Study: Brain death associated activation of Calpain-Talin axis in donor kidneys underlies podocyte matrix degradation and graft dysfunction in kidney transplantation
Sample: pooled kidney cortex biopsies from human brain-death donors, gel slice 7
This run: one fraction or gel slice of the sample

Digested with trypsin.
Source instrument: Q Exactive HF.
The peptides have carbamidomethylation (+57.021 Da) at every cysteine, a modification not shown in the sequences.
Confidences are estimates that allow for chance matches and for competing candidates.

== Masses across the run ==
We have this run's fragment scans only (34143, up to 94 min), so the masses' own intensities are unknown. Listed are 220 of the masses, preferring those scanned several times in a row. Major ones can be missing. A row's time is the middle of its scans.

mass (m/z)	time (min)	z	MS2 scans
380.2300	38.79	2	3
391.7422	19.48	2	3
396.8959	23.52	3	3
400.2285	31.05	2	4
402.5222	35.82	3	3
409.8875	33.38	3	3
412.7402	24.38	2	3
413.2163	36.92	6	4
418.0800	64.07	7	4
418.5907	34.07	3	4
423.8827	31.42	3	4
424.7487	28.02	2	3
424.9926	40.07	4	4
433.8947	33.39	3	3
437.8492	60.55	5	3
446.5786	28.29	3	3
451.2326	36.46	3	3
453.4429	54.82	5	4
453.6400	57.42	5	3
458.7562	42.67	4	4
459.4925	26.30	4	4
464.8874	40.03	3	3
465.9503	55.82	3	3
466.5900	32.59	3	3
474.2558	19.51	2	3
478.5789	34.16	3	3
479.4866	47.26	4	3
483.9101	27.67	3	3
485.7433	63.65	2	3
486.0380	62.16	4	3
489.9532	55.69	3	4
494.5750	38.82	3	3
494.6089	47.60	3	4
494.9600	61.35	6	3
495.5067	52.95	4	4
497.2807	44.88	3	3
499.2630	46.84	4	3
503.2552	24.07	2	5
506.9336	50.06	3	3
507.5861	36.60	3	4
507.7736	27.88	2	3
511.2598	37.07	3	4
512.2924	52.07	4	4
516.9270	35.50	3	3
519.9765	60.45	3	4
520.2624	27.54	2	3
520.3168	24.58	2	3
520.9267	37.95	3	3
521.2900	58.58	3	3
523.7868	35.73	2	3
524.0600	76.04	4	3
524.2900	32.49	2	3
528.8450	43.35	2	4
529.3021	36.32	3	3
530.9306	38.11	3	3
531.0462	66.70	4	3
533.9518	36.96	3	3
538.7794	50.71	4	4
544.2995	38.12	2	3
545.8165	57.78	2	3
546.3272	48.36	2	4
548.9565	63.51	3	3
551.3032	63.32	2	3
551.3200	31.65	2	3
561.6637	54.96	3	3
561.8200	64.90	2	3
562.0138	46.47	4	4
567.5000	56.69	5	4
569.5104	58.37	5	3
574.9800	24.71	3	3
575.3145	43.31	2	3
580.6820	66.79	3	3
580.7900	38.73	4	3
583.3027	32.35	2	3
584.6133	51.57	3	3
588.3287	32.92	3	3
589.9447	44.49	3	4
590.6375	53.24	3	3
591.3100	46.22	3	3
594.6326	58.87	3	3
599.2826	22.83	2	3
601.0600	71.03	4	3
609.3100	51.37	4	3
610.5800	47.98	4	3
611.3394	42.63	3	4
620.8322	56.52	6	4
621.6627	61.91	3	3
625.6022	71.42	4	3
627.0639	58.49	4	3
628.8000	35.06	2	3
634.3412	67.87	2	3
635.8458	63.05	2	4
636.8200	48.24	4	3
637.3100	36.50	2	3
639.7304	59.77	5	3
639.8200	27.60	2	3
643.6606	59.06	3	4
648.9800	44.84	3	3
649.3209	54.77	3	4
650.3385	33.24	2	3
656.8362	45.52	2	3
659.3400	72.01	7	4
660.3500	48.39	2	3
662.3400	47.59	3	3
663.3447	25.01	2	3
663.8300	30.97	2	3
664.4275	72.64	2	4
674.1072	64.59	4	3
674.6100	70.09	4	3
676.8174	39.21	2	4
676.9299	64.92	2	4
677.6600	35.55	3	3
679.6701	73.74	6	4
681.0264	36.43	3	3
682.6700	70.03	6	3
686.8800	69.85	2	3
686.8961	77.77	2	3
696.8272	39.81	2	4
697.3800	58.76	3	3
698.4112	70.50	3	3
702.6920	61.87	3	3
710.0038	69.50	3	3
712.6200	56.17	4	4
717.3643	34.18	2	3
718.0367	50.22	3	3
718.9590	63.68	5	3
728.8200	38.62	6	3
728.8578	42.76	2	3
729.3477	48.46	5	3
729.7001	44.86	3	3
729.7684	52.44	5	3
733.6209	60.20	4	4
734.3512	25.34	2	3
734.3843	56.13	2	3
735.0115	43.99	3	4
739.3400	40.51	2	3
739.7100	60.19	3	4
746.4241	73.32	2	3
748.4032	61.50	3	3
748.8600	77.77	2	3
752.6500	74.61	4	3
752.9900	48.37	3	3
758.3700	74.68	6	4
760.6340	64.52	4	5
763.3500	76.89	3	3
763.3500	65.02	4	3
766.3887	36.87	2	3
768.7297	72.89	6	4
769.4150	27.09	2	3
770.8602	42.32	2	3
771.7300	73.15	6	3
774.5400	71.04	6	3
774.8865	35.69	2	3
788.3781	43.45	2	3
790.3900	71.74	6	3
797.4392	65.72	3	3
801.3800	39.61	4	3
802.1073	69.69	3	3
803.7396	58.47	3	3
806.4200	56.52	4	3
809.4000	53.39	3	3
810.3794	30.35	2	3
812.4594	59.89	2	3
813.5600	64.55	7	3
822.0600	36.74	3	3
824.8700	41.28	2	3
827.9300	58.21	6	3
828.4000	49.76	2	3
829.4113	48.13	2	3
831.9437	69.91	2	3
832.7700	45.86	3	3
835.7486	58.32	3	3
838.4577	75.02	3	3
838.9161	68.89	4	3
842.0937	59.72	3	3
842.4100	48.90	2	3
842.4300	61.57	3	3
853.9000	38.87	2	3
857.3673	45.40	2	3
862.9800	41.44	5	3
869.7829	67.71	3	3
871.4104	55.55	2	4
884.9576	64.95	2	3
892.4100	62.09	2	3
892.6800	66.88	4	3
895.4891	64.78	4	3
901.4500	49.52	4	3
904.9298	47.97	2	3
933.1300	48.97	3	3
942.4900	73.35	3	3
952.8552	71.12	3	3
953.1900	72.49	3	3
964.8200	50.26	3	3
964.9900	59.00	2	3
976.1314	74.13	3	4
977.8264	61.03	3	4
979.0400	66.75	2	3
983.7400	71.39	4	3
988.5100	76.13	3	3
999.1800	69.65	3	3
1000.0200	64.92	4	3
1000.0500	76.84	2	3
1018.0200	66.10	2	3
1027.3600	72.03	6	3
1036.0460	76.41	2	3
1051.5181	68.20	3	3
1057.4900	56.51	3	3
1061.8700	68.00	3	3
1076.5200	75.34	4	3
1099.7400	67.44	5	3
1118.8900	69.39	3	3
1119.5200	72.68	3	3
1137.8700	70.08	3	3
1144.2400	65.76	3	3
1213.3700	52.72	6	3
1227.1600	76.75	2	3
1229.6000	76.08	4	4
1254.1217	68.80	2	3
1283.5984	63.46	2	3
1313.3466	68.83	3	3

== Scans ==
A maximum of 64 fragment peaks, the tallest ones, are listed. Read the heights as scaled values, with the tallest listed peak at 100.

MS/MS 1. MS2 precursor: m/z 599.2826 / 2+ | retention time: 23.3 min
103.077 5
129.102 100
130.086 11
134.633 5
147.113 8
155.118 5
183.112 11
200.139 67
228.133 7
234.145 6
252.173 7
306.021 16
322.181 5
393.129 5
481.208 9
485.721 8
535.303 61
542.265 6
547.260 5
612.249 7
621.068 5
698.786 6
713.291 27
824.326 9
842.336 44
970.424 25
Proposed peptide: NLKETMCSSK
Assignment confidence: 0.99
Also possible: nothing close
Protein: Unconventional myosin-Ic (MYO1C, O00159)
Interpreted peaks: {"y1-18": 129.102, "y1-17": 130.086, "y1": 147.113, "a2": 200.139, "b2": 228.133, "y2": 234.145, "int. TMC": 393.129, "y4": 481.208, "y8^2": 485.721, "y9^2": 542.265, "y5": 612.249, "y6": 713.291, "y7-18": 824.326, "y7": 842.336, "y8": 970.424}

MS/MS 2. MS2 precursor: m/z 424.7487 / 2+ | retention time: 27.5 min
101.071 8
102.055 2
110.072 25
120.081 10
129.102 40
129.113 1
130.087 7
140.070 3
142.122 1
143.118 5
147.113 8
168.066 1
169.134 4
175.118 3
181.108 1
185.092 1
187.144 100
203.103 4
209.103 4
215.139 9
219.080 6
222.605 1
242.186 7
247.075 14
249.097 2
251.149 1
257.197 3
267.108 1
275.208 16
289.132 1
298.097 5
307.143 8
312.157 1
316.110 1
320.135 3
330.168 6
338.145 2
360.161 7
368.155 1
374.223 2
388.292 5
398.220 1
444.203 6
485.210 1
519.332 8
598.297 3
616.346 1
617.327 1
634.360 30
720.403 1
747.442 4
Proposed peptide: TLDMIKK
Assignment confidence: 0.99
Also possible: nothing close
Protein: Endoplasmin (HSP90B1, P14625) (or a close relative)
Interpreted peaks: {"y1-18": 129.102, "y1-17": 130.087, "y1": 147.113, "a2": 187.144, "b2": 215.139, "int. DM-28": 219.080, "int. IK": 242.186, "int. DM": 247.075, "y2-18": 257.197, "y2": 275.208, "b3-18": 312.157, "b3": 330.168, "int. LDM": 360.161, "y6^2": 374.223, "y3": 388.292, "y4": 519.332, "y5-18": 616.346, "y5-17": 617.327, "y5": 634.360, "y6": 747.442}

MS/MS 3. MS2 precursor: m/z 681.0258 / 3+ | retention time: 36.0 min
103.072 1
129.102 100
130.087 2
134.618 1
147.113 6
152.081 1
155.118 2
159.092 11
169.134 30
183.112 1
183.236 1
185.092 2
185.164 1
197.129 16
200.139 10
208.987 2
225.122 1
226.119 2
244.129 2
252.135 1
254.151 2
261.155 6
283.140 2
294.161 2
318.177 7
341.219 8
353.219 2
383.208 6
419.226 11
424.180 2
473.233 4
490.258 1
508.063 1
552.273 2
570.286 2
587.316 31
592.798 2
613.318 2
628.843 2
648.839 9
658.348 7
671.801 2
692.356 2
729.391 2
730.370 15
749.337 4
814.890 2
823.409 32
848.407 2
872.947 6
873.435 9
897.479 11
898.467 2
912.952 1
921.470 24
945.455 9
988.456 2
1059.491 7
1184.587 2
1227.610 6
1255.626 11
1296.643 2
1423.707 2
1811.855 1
Proposed peptide: AKPVWYAGRDPAAAPATGNK
Assignment confidence: 0.99
Also possible: nothing close
Protein: 2-oxoglutarate dehydrogenase complex component E1 (OGDH, Q02218)
Interpreted peaks: {"y1-18": 129.102, "y1-17": 130.087, "y1": 147.113, "imm. W": 159.092, "int. PV-28": 169.134, "b2-17": 183.112, "int. PV": 197.129, "b2": 200.139, "y2-17": 244.129, "y2": 261.155, "y6^2": 294.161, "y3": 318.177, "int. PVW": 383.208, "y4": 419.226, "y5-17": 473.233, "y5": 490.258, "y6-17": 570.286, "y6": 587.316, "y13^2": 613.318, "y14^2": 648.839, "y7": 658.348, "b13^2": 692.356, "y8": 729.391, "y15^2": 730.370, "y16-17^2": 814.890, "y16^2": 823.409, "y17^2": 872.947, "y10": 897.479, "y18-17^2": 912.952, "y18^2": 921.470}

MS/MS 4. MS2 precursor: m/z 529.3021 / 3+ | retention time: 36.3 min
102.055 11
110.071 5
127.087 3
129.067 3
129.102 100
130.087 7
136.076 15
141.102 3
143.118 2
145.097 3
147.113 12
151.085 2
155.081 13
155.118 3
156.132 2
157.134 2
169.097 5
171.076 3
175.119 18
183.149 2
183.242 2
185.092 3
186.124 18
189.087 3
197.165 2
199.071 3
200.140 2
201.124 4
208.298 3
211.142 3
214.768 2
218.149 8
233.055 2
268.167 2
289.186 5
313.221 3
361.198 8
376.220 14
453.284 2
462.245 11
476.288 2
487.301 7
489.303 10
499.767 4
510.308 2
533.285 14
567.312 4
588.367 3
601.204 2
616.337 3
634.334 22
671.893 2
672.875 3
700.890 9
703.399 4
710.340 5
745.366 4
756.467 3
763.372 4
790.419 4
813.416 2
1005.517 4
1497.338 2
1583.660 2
Proposed peptide: GKGPLKNTSDVISAAK
Assignment confidence: 0.99
Also possible: nothing close
Protein: Catenin alpha-1 (CTNNA1, P35221)
Interpreted peaks: {"y1-18": 129.102, "y1-17": 130.087, "y3^2": 145.097, "y1": 147.113, "b2-17": 169.097, "b2": 186.124, "y2-18": 200.140, "y2-17": 201.124, "y2": 218.149, "int. GPL": 268.167, "y3": 289.186, "y4": 376.220, "b5": 453.284, "y5": 489.303, "b10^2": 499.767, "y11^2": 567.312, "y6": 588.367, "y14^2": 700.890, "y7": 703.399, "y10": 1005.517}

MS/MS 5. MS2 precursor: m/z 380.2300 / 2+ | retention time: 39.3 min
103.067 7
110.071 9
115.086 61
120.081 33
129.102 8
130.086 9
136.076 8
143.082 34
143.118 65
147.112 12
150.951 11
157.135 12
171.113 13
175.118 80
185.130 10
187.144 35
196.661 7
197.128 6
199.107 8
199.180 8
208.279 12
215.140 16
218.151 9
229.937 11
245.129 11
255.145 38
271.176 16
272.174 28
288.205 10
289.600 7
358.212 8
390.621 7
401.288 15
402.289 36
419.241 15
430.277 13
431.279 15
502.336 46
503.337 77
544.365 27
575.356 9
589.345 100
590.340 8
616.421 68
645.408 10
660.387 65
Proposed peptide: VAGIFPR
Assignment confidence: 0.95
Also possible: nothing close
Protein: Putative lipid scramblase CLPTM1 (CLPTM1, O96005)
Interpreted peaks: {"imm. F": 120.081, "a2": 143.118, "b2": 171.113, "y1": 175.118, "y2-17": 255.145, "y2": 272.174, "int. IFP": 358.212, "y3": 419.241, "y5": 589.345, "y6": 660.387}

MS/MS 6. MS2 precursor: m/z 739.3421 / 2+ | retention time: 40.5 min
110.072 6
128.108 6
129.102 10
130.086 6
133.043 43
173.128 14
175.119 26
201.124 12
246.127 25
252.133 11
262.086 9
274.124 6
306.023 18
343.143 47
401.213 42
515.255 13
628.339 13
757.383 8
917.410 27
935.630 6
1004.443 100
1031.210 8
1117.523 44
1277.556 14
Proposed peptide: VTCLSCELNPER
Assignment confidence: 0.99
Also possible: nothing close
Protein: Dipeptidyl peptidase 4 (DPP4, P27487)
Interpreted peaks: {"imm. C(cam)": 133.043, "a2": 173.128, "y1": 175.119, "b2": 201.124, "int. TC": 262.086, "b3-18": 343.143, "y3": 401.213, "y4": 515.255, "y5": 628.339, "y6": 757.383, "y7": 917.410, "y8": 1004.443, "y9": 1117.523, "y10": 1277.556}

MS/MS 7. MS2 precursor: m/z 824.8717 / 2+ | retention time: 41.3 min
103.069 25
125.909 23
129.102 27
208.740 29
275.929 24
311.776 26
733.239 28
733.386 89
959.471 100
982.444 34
Proposed peptide: EADGSETPEPFAAEAK
Assignment confidence: 0.60
Also possible: anything else - 0.40
Protein: Staphylococcal nuclease domain-containing protein 1 (SND1, Q7KZF4), if the peptide is right
Interpreted peaks: {"y1-18": 129.102, "y7": 733.386, "y9": 959.471}

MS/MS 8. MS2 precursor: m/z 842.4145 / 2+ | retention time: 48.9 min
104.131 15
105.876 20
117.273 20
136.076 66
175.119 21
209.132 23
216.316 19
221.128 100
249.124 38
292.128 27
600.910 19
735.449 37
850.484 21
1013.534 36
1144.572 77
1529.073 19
Proposed peptide: TFYQMYDKGLVYR
Assignment confidence: 0.99
Also possible: nothing close
Protein: Isoleucine--tRNA ligase, mitochondrial (IARS2, Q9NSE4)
Interpreted peaks: {"imm. Y": 136.076, "y1": 175.119, "a2": 221.128, "b2": 249.124, "int. YQ": 292.128, "y6": 735.449, "y7": 850.484, "y8": 1013.534, "y9": 1144.572}

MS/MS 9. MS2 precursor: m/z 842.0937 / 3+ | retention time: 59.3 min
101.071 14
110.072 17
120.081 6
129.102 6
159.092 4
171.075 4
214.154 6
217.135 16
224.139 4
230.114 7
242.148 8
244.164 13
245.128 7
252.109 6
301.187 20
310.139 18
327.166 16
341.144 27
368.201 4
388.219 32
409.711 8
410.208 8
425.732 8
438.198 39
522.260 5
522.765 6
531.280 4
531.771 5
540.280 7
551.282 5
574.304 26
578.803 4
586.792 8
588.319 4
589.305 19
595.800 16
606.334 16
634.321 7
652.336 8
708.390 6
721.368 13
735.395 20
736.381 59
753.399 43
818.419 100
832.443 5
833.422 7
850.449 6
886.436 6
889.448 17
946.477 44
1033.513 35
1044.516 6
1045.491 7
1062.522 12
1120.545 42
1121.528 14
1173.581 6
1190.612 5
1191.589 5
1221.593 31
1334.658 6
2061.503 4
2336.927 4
Proposed peptide: QLLHNFPPDQLTSSGAPFWSGPK
Assignment confidence: 0.99
Also possible: nothing close
Protein: Ubiquitin-like modifier-activating enzyme 1 (UBA1, P22314)
Interpreted peaks: {"a1": 101.071, "imm. H": 110.072, "imm. F": 120.081, "y1-18": 129.102, "imm. W": 159.092, "a2": 214.154, "int. FP-28": 217.135, "b2-18": 224.139, "b2": 242.148, "y2": 244.164, "int. FP": 245.128, "int. HN": 252.109, "y3": 301.187, "int. PPD": 310.139, "int. PDQ": 341.144, "b6-18^2": 368.201, "y4": 388.219, "y7^2": 409.711, "y7^2 isotope": 410.208, "b7^2": 425.732, "int. PPDQ": 438.198, "b9-18^2": 522.765, "b9^2": 531.771, "int. PPDQL": 551.282, "y5": 574.304, "b10-18^2": 586.792, "b5-18": 588.319, "b5-17": 589.305, "b10^2": 595.800, "b5": 606.334, "b11^2": 652.336, "y6": 721.368, "b6-18": 735.395, "b6-17": 736.381, "b6": 753.399, "y7": 818.419, "b7-18": 832.443, "b7-17": 833.422, "b7": 850.449, "y17^2": 886.436, "y8": 889.448, "y9": 946.477, "y10": 1033.513, "b9-18": 1044.516, "b9-17": 1045.491, "b9": 1062.522, "y11": 1120.545, "b10-17": 1173.581, "b10": 1190.612, "y12": 1221.593, "y13": 1334.658}

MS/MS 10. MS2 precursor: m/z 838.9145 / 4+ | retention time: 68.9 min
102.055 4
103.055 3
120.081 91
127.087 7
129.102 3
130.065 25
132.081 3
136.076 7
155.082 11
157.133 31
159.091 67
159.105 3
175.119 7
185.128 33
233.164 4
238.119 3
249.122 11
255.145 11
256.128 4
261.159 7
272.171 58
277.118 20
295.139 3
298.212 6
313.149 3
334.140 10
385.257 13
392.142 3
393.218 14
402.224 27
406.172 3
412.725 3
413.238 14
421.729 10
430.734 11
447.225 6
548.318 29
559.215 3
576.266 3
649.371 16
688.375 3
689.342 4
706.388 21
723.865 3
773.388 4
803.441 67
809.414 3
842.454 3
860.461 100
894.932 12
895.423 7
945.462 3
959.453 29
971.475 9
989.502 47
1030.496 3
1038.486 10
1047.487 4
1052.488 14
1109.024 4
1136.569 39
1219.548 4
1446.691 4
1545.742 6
Proposed peptide: ALLDFEDKDGDKVVAGDEWLFEGPGTYIPR
Assignment confidence: 0.99
Also possible: nothing close
Protein: Major vault protein (MVP, Q14764)
Interpreted peaks: {"imm. E": 102.055, "imm. F": 120.081, "int. GP-28": 127.087, "imm. Y": 136.076, "int. GP": 155.082, "a2": 157.133, "imm. W": 159.091, "y1": 175.119, "b2": 185.128, "int. LF-28": 233.164, "int. PGT-18": 238.119, "int. FE-28": 249.122, "y2-17": 255.145, "int. PGT": 256.128, "int. LF": 261.159, "y2": 272.171, "int. FE": 277.118, "b3": 298.212, "int. GPGT": 313.149, "int. FEG": 334.140, "y3": 385.257, "int. DFE": 392.142, "y7-18^2": 393.218, "y7^2": 402.224, "b4": 413.238, "y8-18^2": 421.729, "y8^2": 430.734, "int. LFEG": 447.225, "y4": 548.318, "y5": 649.371, "y6-18": 688.375, "b6": 689.342, "y6": 706.388, "b13^2": 723.865, "b14^2": 773.388, "y7": 803.441, "y8-18": 842.454, "y8": 860.461, "b17^2": 894.932, "y16-18^2": 895.423, "y17-17^2": 945.462, "b18^2": 959.453, "y9": 989.502, "b9": 1047.487, "b19^2": 1052.488, "b20^2": 1109.024, "y10": 1136.569, "b11": 1219.548, "b13": 1446.691}

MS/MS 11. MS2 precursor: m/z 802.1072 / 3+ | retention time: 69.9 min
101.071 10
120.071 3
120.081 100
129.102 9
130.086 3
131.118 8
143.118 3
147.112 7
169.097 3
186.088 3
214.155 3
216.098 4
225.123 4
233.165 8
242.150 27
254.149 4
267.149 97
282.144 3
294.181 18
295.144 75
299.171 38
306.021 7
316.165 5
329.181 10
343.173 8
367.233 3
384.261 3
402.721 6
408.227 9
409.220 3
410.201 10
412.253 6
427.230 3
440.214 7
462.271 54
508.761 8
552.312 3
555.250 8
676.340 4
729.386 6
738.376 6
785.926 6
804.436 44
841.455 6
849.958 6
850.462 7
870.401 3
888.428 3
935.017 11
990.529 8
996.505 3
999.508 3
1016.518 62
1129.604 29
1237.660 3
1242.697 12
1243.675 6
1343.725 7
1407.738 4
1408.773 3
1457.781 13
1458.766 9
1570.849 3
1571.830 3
Proposed peptide: FFLQGIQLNTILPDARDPAFK
Assignment confidence: 0.99
Also possible: nothing close
Protein: Lysosome-associated membrane glycoprotein 1 (LAMP1, P11279)
Interpreted peaks: {"imm. Q": 101.071, "imm. F": 120.081, "y1-18": 129.102, "y1-17": 130.086, "y1": 147.112, "int. PA": 169.097, "int. QG": 186.088, "int. LQ-28": 214.155, "int. NT": 216.098, "int. LQ": 242.150, "a2": 267.149, "y2": 294.181, "b2": 295.144, "int. LQG": 299.171, "int. PAF": 316.165, "int. LNT": 329.181, "int. DAR": 343.173, "y7^2": 402.721, "b3": 408.227, "int. LQGI": 412.253, "int. QGIQ": 427.230, "y4": 462.271, "y9^2": 508.761, "int. PDARD": 555.250, "y13^2": 729.386, "y14^2": 785.926, "y7": 804.436, "y15-17^2": 841.455, "y15^2": 849.958, "y15^2 isotope": 850.462, "y17^2": 935.017, "y18-17^2": 990.529, "y9-17": 999.508, "y9": 1016.518, "y10": 1129.604, "y11": 1242.697, "y12": 1343.725, "y13": 1457.781, "y14": 1570.849}

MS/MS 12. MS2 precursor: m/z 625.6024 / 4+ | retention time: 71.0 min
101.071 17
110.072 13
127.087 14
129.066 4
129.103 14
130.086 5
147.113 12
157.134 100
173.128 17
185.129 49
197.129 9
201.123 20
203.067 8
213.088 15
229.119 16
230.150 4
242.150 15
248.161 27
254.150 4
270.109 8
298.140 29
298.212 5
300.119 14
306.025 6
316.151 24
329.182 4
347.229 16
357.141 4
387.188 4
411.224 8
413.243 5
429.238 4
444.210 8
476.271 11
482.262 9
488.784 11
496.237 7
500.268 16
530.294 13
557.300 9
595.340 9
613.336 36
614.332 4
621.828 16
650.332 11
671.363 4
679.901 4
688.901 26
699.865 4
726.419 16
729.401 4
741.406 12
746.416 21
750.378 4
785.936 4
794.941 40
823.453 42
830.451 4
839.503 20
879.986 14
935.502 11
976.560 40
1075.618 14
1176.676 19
Proposed peptide: ALLDSLQLGPDSLTVHLIHEVTK
Assignment confidence: 0.99
Also possible: nothing close
Protein: Neutral alpha-glucosidase AB (GANAB, Q14697)
Interpreted peaks: {"imm. Q": 101.071, "imm. H": 110.072, "y1-18": 129.103, "y1-17": 130.086, "y1": 147.113, "a2": 157.134, "int. SL-28": 173.128, "b2": 185.129, "int. SL": 201.123, "int. DS": 203.067, "int. PD": 213.088, "int. LD": 229.119, "y2-18": 230.150, "int. LQ": 242.150, "y2": 248.161, "int. GPD": 270.109, "int. LDS-18": 298.140, "b3": 298.212, "int. PDS": 300.119, "int. LDS": 316.151, "int. SLQ": 329.182, "y3": 347.229, "int. GPDS": 357.141, "b4": 413.243, "int. LLDS": 429.238, "int. DSLQ": 444.210, "y4": 476.271, "b5-18": 482.262, "y8^2": 488.784, "b5": 500.268, "y14^3": 530.294, "b6-18": 595.340, "y5": 613.336, "y12-18^2": 679.901, "y12^2": 688.901, "y6": 726.419, "b7": 741.406, "y13^2": 746.416, "y14-18^2": 785.936, "y14^2": 794.941, "y15^2": 823.453, "y7": 839.503, "y16^2": 879.986, "y8": 976.560, "y9": 1075.618, "y10": 1176.676}

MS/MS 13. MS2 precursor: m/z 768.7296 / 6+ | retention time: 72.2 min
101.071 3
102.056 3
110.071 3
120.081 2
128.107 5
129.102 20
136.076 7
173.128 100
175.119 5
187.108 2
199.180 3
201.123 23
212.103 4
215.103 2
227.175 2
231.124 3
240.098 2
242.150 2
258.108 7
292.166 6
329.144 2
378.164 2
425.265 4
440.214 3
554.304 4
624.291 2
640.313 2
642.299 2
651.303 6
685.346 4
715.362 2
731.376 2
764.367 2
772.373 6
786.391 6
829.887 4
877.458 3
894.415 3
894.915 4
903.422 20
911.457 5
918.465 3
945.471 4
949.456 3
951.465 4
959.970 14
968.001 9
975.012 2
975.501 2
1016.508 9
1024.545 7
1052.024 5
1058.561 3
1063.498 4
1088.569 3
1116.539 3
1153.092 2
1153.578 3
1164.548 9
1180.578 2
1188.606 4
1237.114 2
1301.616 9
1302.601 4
Proposed peptide: SIVDYKPNLDLLEQQHQLIQEALIFDNKHTNYTMEHIR
Assignment confidence: 0.99
Also possible: nothing close
Protein: Alpha-actinin-4 (ACTN4, O43707)
Interpreted peaks: {"imm. Q": 101.071, "imm. E": 102.056, "imm. H": 110.071, "imm. F": 120.081, "imm. Y": 136.076, "a2": 173.128, "y1": 175.119, "int. VD-28": 187.108, "int. LL-28": 199.180, "b2": 201.123, "int. PN": 212.103, "int. VD": 215.103, "int. LL": 227.175, "int. EQ-18": 240.098, "int. QL": 242.150, "int. EQ": 258.108, "int. YK": 292.166, "int. QEA": 329.144, "int. VDY": 378.164, "y3": 425.265, "int. PNLD": 440.214, "y4": 554.304, "y15^3": 640.313, "y10-18^2": 642.299, "y10^2": 651.303, "y5": 685.346, "y11^2": 715.362, "y12^2": 772.373, "y6": 786.391, "y13^2": 829.887, "y14-18^2": 894.415, "y14-17^2": 894.915, "y14^2": 903.422, "y7": 949.456, "y15^2": 959.970, "y16^2": 1016.508, "y17^2": 1052.024, "y8": 1063.498, "y18^2": 1116.539, "y9": 1164.548, "y19^2": 1180.578, "y20^2": 1237.114, "y10": 1301.616}

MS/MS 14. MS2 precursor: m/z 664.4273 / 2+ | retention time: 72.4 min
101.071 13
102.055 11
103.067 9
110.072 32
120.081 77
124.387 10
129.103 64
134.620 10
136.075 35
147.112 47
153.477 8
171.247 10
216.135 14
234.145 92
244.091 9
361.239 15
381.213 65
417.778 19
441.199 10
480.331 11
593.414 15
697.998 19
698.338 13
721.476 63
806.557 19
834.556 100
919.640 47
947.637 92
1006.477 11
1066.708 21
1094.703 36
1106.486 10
Proposed peptide: RPLILQLIFSK
Assignment confidence: 0.99
Also possible: nothing close
Protein: Dynamin-2 (DNM2, P50570)
Interpreted peaks: {"imm. Q": 101.071, "imm. F": 120.081, "y1-18": 129.103, "y1": 147.112, "y2-18": 216.135, "y2": 234.145, "b6^2": 361.239, "y3": 381.213, "b7^2": 417.778, "b4": 480.331, "b5": 593.414, "b6": 721.476, "a7": 806.557, "b7": 834.556, "a8": 919.640, "b8": 947.637, "a9": 1066.708, "b9": 1094.703}

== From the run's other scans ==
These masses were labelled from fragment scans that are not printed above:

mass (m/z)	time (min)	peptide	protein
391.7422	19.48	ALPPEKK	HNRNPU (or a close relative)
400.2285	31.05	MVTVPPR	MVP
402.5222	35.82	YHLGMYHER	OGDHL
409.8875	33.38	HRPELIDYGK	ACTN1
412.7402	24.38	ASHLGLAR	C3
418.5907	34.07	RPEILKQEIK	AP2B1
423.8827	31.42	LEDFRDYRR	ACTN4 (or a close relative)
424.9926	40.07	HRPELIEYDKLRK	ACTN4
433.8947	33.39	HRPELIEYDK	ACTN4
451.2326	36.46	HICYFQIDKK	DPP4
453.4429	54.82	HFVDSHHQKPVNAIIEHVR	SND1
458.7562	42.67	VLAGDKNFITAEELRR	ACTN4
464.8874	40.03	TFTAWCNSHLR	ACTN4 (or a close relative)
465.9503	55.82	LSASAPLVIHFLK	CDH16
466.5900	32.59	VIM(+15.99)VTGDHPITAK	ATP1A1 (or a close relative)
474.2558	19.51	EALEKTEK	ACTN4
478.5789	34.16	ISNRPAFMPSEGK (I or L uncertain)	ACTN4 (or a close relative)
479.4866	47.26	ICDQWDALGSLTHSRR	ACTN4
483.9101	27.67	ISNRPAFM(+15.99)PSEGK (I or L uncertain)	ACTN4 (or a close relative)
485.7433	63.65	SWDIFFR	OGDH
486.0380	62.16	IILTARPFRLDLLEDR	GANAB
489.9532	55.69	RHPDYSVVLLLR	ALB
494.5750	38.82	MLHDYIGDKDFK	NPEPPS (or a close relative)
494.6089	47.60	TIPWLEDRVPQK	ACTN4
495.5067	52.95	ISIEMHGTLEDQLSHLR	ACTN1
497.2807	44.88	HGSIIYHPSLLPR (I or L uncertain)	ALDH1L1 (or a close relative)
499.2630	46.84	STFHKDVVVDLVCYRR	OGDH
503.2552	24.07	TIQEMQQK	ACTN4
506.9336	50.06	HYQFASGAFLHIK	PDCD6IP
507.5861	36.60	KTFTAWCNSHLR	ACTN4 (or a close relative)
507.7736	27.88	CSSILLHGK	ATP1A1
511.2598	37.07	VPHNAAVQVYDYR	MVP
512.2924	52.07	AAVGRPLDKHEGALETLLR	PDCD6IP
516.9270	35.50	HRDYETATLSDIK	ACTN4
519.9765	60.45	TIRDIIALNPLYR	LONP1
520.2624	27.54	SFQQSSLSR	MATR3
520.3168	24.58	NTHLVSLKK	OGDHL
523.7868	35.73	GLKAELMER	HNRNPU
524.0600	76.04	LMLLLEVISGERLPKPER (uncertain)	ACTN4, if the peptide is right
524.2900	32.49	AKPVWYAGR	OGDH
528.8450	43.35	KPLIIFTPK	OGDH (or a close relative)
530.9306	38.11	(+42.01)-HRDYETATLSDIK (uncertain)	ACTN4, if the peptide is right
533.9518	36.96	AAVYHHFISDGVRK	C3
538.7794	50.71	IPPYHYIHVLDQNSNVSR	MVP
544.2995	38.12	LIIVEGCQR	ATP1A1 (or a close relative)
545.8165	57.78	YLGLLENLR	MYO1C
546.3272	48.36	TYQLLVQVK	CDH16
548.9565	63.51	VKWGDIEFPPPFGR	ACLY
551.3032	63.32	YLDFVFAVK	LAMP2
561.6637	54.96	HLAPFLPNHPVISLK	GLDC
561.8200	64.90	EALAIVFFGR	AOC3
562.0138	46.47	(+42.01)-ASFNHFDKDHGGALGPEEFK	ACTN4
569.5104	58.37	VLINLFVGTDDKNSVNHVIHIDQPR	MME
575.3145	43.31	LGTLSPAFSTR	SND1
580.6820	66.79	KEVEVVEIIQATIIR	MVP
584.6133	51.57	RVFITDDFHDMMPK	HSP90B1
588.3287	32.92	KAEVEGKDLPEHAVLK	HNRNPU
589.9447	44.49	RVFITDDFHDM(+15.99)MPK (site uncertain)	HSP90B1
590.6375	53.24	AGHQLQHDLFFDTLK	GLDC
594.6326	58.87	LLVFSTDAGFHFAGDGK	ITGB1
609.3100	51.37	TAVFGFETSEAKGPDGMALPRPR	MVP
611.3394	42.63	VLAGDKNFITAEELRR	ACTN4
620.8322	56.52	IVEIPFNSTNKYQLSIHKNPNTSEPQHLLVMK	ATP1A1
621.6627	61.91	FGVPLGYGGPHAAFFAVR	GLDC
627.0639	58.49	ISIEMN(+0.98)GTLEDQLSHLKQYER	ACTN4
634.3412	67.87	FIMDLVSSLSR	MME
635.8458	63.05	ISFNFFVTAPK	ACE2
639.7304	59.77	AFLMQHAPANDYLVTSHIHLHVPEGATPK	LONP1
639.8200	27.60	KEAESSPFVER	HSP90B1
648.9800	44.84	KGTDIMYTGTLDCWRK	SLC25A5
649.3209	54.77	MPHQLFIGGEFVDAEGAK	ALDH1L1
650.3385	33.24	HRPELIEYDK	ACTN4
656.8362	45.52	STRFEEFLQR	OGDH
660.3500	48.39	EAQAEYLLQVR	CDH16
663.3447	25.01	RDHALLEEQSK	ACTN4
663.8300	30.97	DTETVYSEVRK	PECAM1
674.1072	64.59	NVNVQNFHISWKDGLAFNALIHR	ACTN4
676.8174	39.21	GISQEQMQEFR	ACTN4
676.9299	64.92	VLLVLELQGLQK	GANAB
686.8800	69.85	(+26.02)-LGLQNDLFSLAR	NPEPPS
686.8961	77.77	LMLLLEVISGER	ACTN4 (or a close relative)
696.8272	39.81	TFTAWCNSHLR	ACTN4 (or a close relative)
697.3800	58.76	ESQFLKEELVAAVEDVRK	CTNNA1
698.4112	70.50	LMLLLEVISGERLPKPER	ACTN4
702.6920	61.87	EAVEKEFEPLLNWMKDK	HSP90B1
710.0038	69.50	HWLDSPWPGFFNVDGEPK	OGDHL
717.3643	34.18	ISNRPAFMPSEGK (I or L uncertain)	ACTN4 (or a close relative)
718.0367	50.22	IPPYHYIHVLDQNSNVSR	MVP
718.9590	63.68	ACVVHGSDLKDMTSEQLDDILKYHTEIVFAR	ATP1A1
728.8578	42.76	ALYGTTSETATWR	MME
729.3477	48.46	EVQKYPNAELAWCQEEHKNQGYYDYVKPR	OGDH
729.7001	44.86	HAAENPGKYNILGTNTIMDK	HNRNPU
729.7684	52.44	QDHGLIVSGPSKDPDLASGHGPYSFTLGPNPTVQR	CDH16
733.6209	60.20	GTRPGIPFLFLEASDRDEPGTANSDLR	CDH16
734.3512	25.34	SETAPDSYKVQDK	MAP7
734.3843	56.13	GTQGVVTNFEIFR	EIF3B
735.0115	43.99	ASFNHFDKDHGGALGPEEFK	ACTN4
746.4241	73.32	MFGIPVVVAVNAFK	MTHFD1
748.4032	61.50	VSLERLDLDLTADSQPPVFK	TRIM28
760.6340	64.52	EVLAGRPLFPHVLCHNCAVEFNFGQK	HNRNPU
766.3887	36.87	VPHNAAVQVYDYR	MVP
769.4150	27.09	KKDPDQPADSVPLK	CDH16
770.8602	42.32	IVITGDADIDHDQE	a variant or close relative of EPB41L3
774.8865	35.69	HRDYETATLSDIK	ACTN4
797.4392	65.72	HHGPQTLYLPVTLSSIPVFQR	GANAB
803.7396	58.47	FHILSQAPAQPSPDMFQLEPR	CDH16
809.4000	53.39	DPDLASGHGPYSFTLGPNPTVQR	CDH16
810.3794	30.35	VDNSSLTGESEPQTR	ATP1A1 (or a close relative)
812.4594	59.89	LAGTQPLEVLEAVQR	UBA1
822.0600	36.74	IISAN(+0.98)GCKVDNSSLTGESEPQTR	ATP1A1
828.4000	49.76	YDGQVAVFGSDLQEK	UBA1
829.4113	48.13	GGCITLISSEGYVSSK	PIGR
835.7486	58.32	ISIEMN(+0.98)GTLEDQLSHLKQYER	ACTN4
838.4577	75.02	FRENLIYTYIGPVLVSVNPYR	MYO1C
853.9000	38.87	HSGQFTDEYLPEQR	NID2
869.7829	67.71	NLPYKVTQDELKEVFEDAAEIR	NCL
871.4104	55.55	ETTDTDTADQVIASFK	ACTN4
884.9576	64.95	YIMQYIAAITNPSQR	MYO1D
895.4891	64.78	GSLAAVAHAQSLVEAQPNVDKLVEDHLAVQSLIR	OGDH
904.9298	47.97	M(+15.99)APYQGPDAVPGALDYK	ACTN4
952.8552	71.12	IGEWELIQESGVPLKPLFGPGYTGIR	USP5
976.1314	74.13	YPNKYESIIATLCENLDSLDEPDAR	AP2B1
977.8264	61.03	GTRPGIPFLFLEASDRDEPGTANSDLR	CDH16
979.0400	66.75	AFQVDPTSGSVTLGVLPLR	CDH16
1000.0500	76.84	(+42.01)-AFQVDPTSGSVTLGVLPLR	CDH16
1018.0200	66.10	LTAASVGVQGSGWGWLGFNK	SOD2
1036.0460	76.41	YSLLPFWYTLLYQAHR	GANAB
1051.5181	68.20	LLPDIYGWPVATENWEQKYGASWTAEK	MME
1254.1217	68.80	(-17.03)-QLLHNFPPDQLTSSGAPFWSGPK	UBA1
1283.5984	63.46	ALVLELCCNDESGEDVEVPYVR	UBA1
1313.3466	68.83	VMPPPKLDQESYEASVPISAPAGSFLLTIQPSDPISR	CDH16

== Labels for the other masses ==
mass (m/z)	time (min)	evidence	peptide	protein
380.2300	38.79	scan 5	VAGIFPR	CLPTM1
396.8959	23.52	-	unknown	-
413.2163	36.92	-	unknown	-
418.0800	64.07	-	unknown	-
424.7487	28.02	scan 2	TLDMIKK	HSP90B1 (or a close relative)
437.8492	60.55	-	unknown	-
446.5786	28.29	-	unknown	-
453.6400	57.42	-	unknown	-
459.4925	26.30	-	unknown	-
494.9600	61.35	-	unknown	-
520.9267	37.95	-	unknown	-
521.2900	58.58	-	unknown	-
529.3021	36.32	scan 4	GKGPLKNTSDVISAAK	CTNNA1
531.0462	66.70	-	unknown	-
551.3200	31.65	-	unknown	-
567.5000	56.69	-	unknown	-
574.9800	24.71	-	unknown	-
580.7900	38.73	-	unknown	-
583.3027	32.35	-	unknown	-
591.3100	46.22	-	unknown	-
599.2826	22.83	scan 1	NLKETMCSSK	MYO1C
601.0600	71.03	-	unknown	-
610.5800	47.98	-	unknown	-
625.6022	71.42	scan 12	ALLDSLQLGPDSLTVHLIHEVTK	GANAB
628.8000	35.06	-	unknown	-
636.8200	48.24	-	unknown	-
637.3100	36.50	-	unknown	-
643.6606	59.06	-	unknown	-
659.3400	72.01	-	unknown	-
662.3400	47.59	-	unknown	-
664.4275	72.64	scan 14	RPLILQLIFSK	DNM2
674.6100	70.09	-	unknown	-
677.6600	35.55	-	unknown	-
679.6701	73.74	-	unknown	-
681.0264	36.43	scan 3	AKPVWYAGRDPAAAPATGNK	OGDH
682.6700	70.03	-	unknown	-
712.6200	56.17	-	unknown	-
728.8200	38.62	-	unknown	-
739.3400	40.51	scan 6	VTCLSCELNPER	DPP4
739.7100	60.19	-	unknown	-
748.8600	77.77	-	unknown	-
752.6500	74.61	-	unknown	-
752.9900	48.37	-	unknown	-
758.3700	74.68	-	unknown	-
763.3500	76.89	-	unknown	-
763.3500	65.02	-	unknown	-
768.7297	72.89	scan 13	SIVDYKPNLDLLEQQHQLIQEALIFDNKHTNYTMEHIR	ACTN4
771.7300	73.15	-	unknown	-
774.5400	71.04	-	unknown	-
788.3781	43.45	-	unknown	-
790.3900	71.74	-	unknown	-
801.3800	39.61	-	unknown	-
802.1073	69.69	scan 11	FFLQGIQLNTILPDARDPAFK	LAMP1
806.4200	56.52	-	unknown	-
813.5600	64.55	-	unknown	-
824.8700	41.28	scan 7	EADGSETPEPFAAEAK (uncertain)	SND1, if the peptide is right
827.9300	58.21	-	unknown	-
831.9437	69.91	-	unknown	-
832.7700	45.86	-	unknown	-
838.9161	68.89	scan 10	ALLDFEDKDGDKVVAGDEWLFEGPGTYIPR	MVP
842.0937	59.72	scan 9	QLLHNFPPDQLTSSGAPFWSGPK	UBA1
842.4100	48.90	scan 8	TFYQMYDKGLVYR	IARS2
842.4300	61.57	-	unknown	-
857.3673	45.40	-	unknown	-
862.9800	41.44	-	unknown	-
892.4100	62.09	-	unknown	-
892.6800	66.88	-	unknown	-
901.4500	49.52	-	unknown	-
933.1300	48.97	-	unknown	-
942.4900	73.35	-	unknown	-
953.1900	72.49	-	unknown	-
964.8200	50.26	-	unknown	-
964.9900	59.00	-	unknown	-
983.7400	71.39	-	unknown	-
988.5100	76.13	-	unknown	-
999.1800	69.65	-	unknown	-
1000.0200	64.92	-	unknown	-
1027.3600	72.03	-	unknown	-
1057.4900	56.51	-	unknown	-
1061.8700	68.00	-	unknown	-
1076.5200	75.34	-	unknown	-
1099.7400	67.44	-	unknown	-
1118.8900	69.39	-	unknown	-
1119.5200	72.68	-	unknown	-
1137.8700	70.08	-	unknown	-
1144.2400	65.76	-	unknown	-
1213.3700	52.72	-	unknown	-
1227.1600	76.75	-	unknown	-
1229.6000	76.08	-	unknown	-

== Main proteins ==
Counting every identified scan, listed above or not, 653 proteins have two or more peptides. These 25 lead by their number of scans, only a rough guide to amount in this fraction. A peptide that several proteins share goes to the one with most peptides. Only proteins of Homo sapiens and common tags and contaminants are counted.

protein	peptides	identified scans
Alpha-actinin-4 (ACTN4, O43707)	104	426
2-oxoglutarate dehydrogenase complex component E1 (OGDH, Q02218)	75	170
Sodium/potassium-transporting ATPase subunit alpha-1 (ATP1A1, P05023)	67	165
Major vault protein (MVP, Q14764)	67	151
Ubiquitin-like modifier-activating enzyme 1 (UBA1, P22314)	60	138
Neutral alpha-glucosidase AB (GANAB, Q14697)	55	128
Endoplasmin (HSP90B1, P14625)	59	126
Heterogeneous nuclear ribonucleoprotein U (HNRNPU, Q00839)	59	119
Complement C3 (C3, P01024)	80	107
Cadherin-16 (CDH16, O75309)	29	99
C-1-tetrahydrofolate synthase, cytoplasmic (MTHFD1, P11586)	61	98
Alpha-actinin-1 (ACTN1, P12814)	47	94
AP-2 complex subunit beta (AP2B1, P63010)	60	89
Isoleucine--tRNA ligase, mitochondrial (IARS2, Q9NSE4)	51	86
Lon protease homolog, mitochondrial (LONP1, P36776)	54	85
Staphylococcal nuclease domain-containing protein 1 (SND1, Q7KZF4)	52	81
Heat shock 70 kDa protein 4 (HSPA4, P34932)	58	80
Unconventional myosin-Ic (MYO1C, O00159)	57	80
Catenin alpha-1 (CTNNA1, P35221)	55	79
Hexokinase-1 (HK1, P19367)	52	72
2-oxoglutarate dehydrogenase-like, mitochondrial (OGDHL, Q9ULD0)	45	70
Cytosolic 10-formyltetrahydrofolate dehydrogenase (ALDH1L1, O75891)	54	64
Coatomer subunit beta (COPB1, P53618)	47	64
Programmed cell death 6-interacting protein (PDCD6IP, Q8WUM4)	47	63
NAD(P) transhydrogenase, mitochondrial (NNT, Q13423)	47	63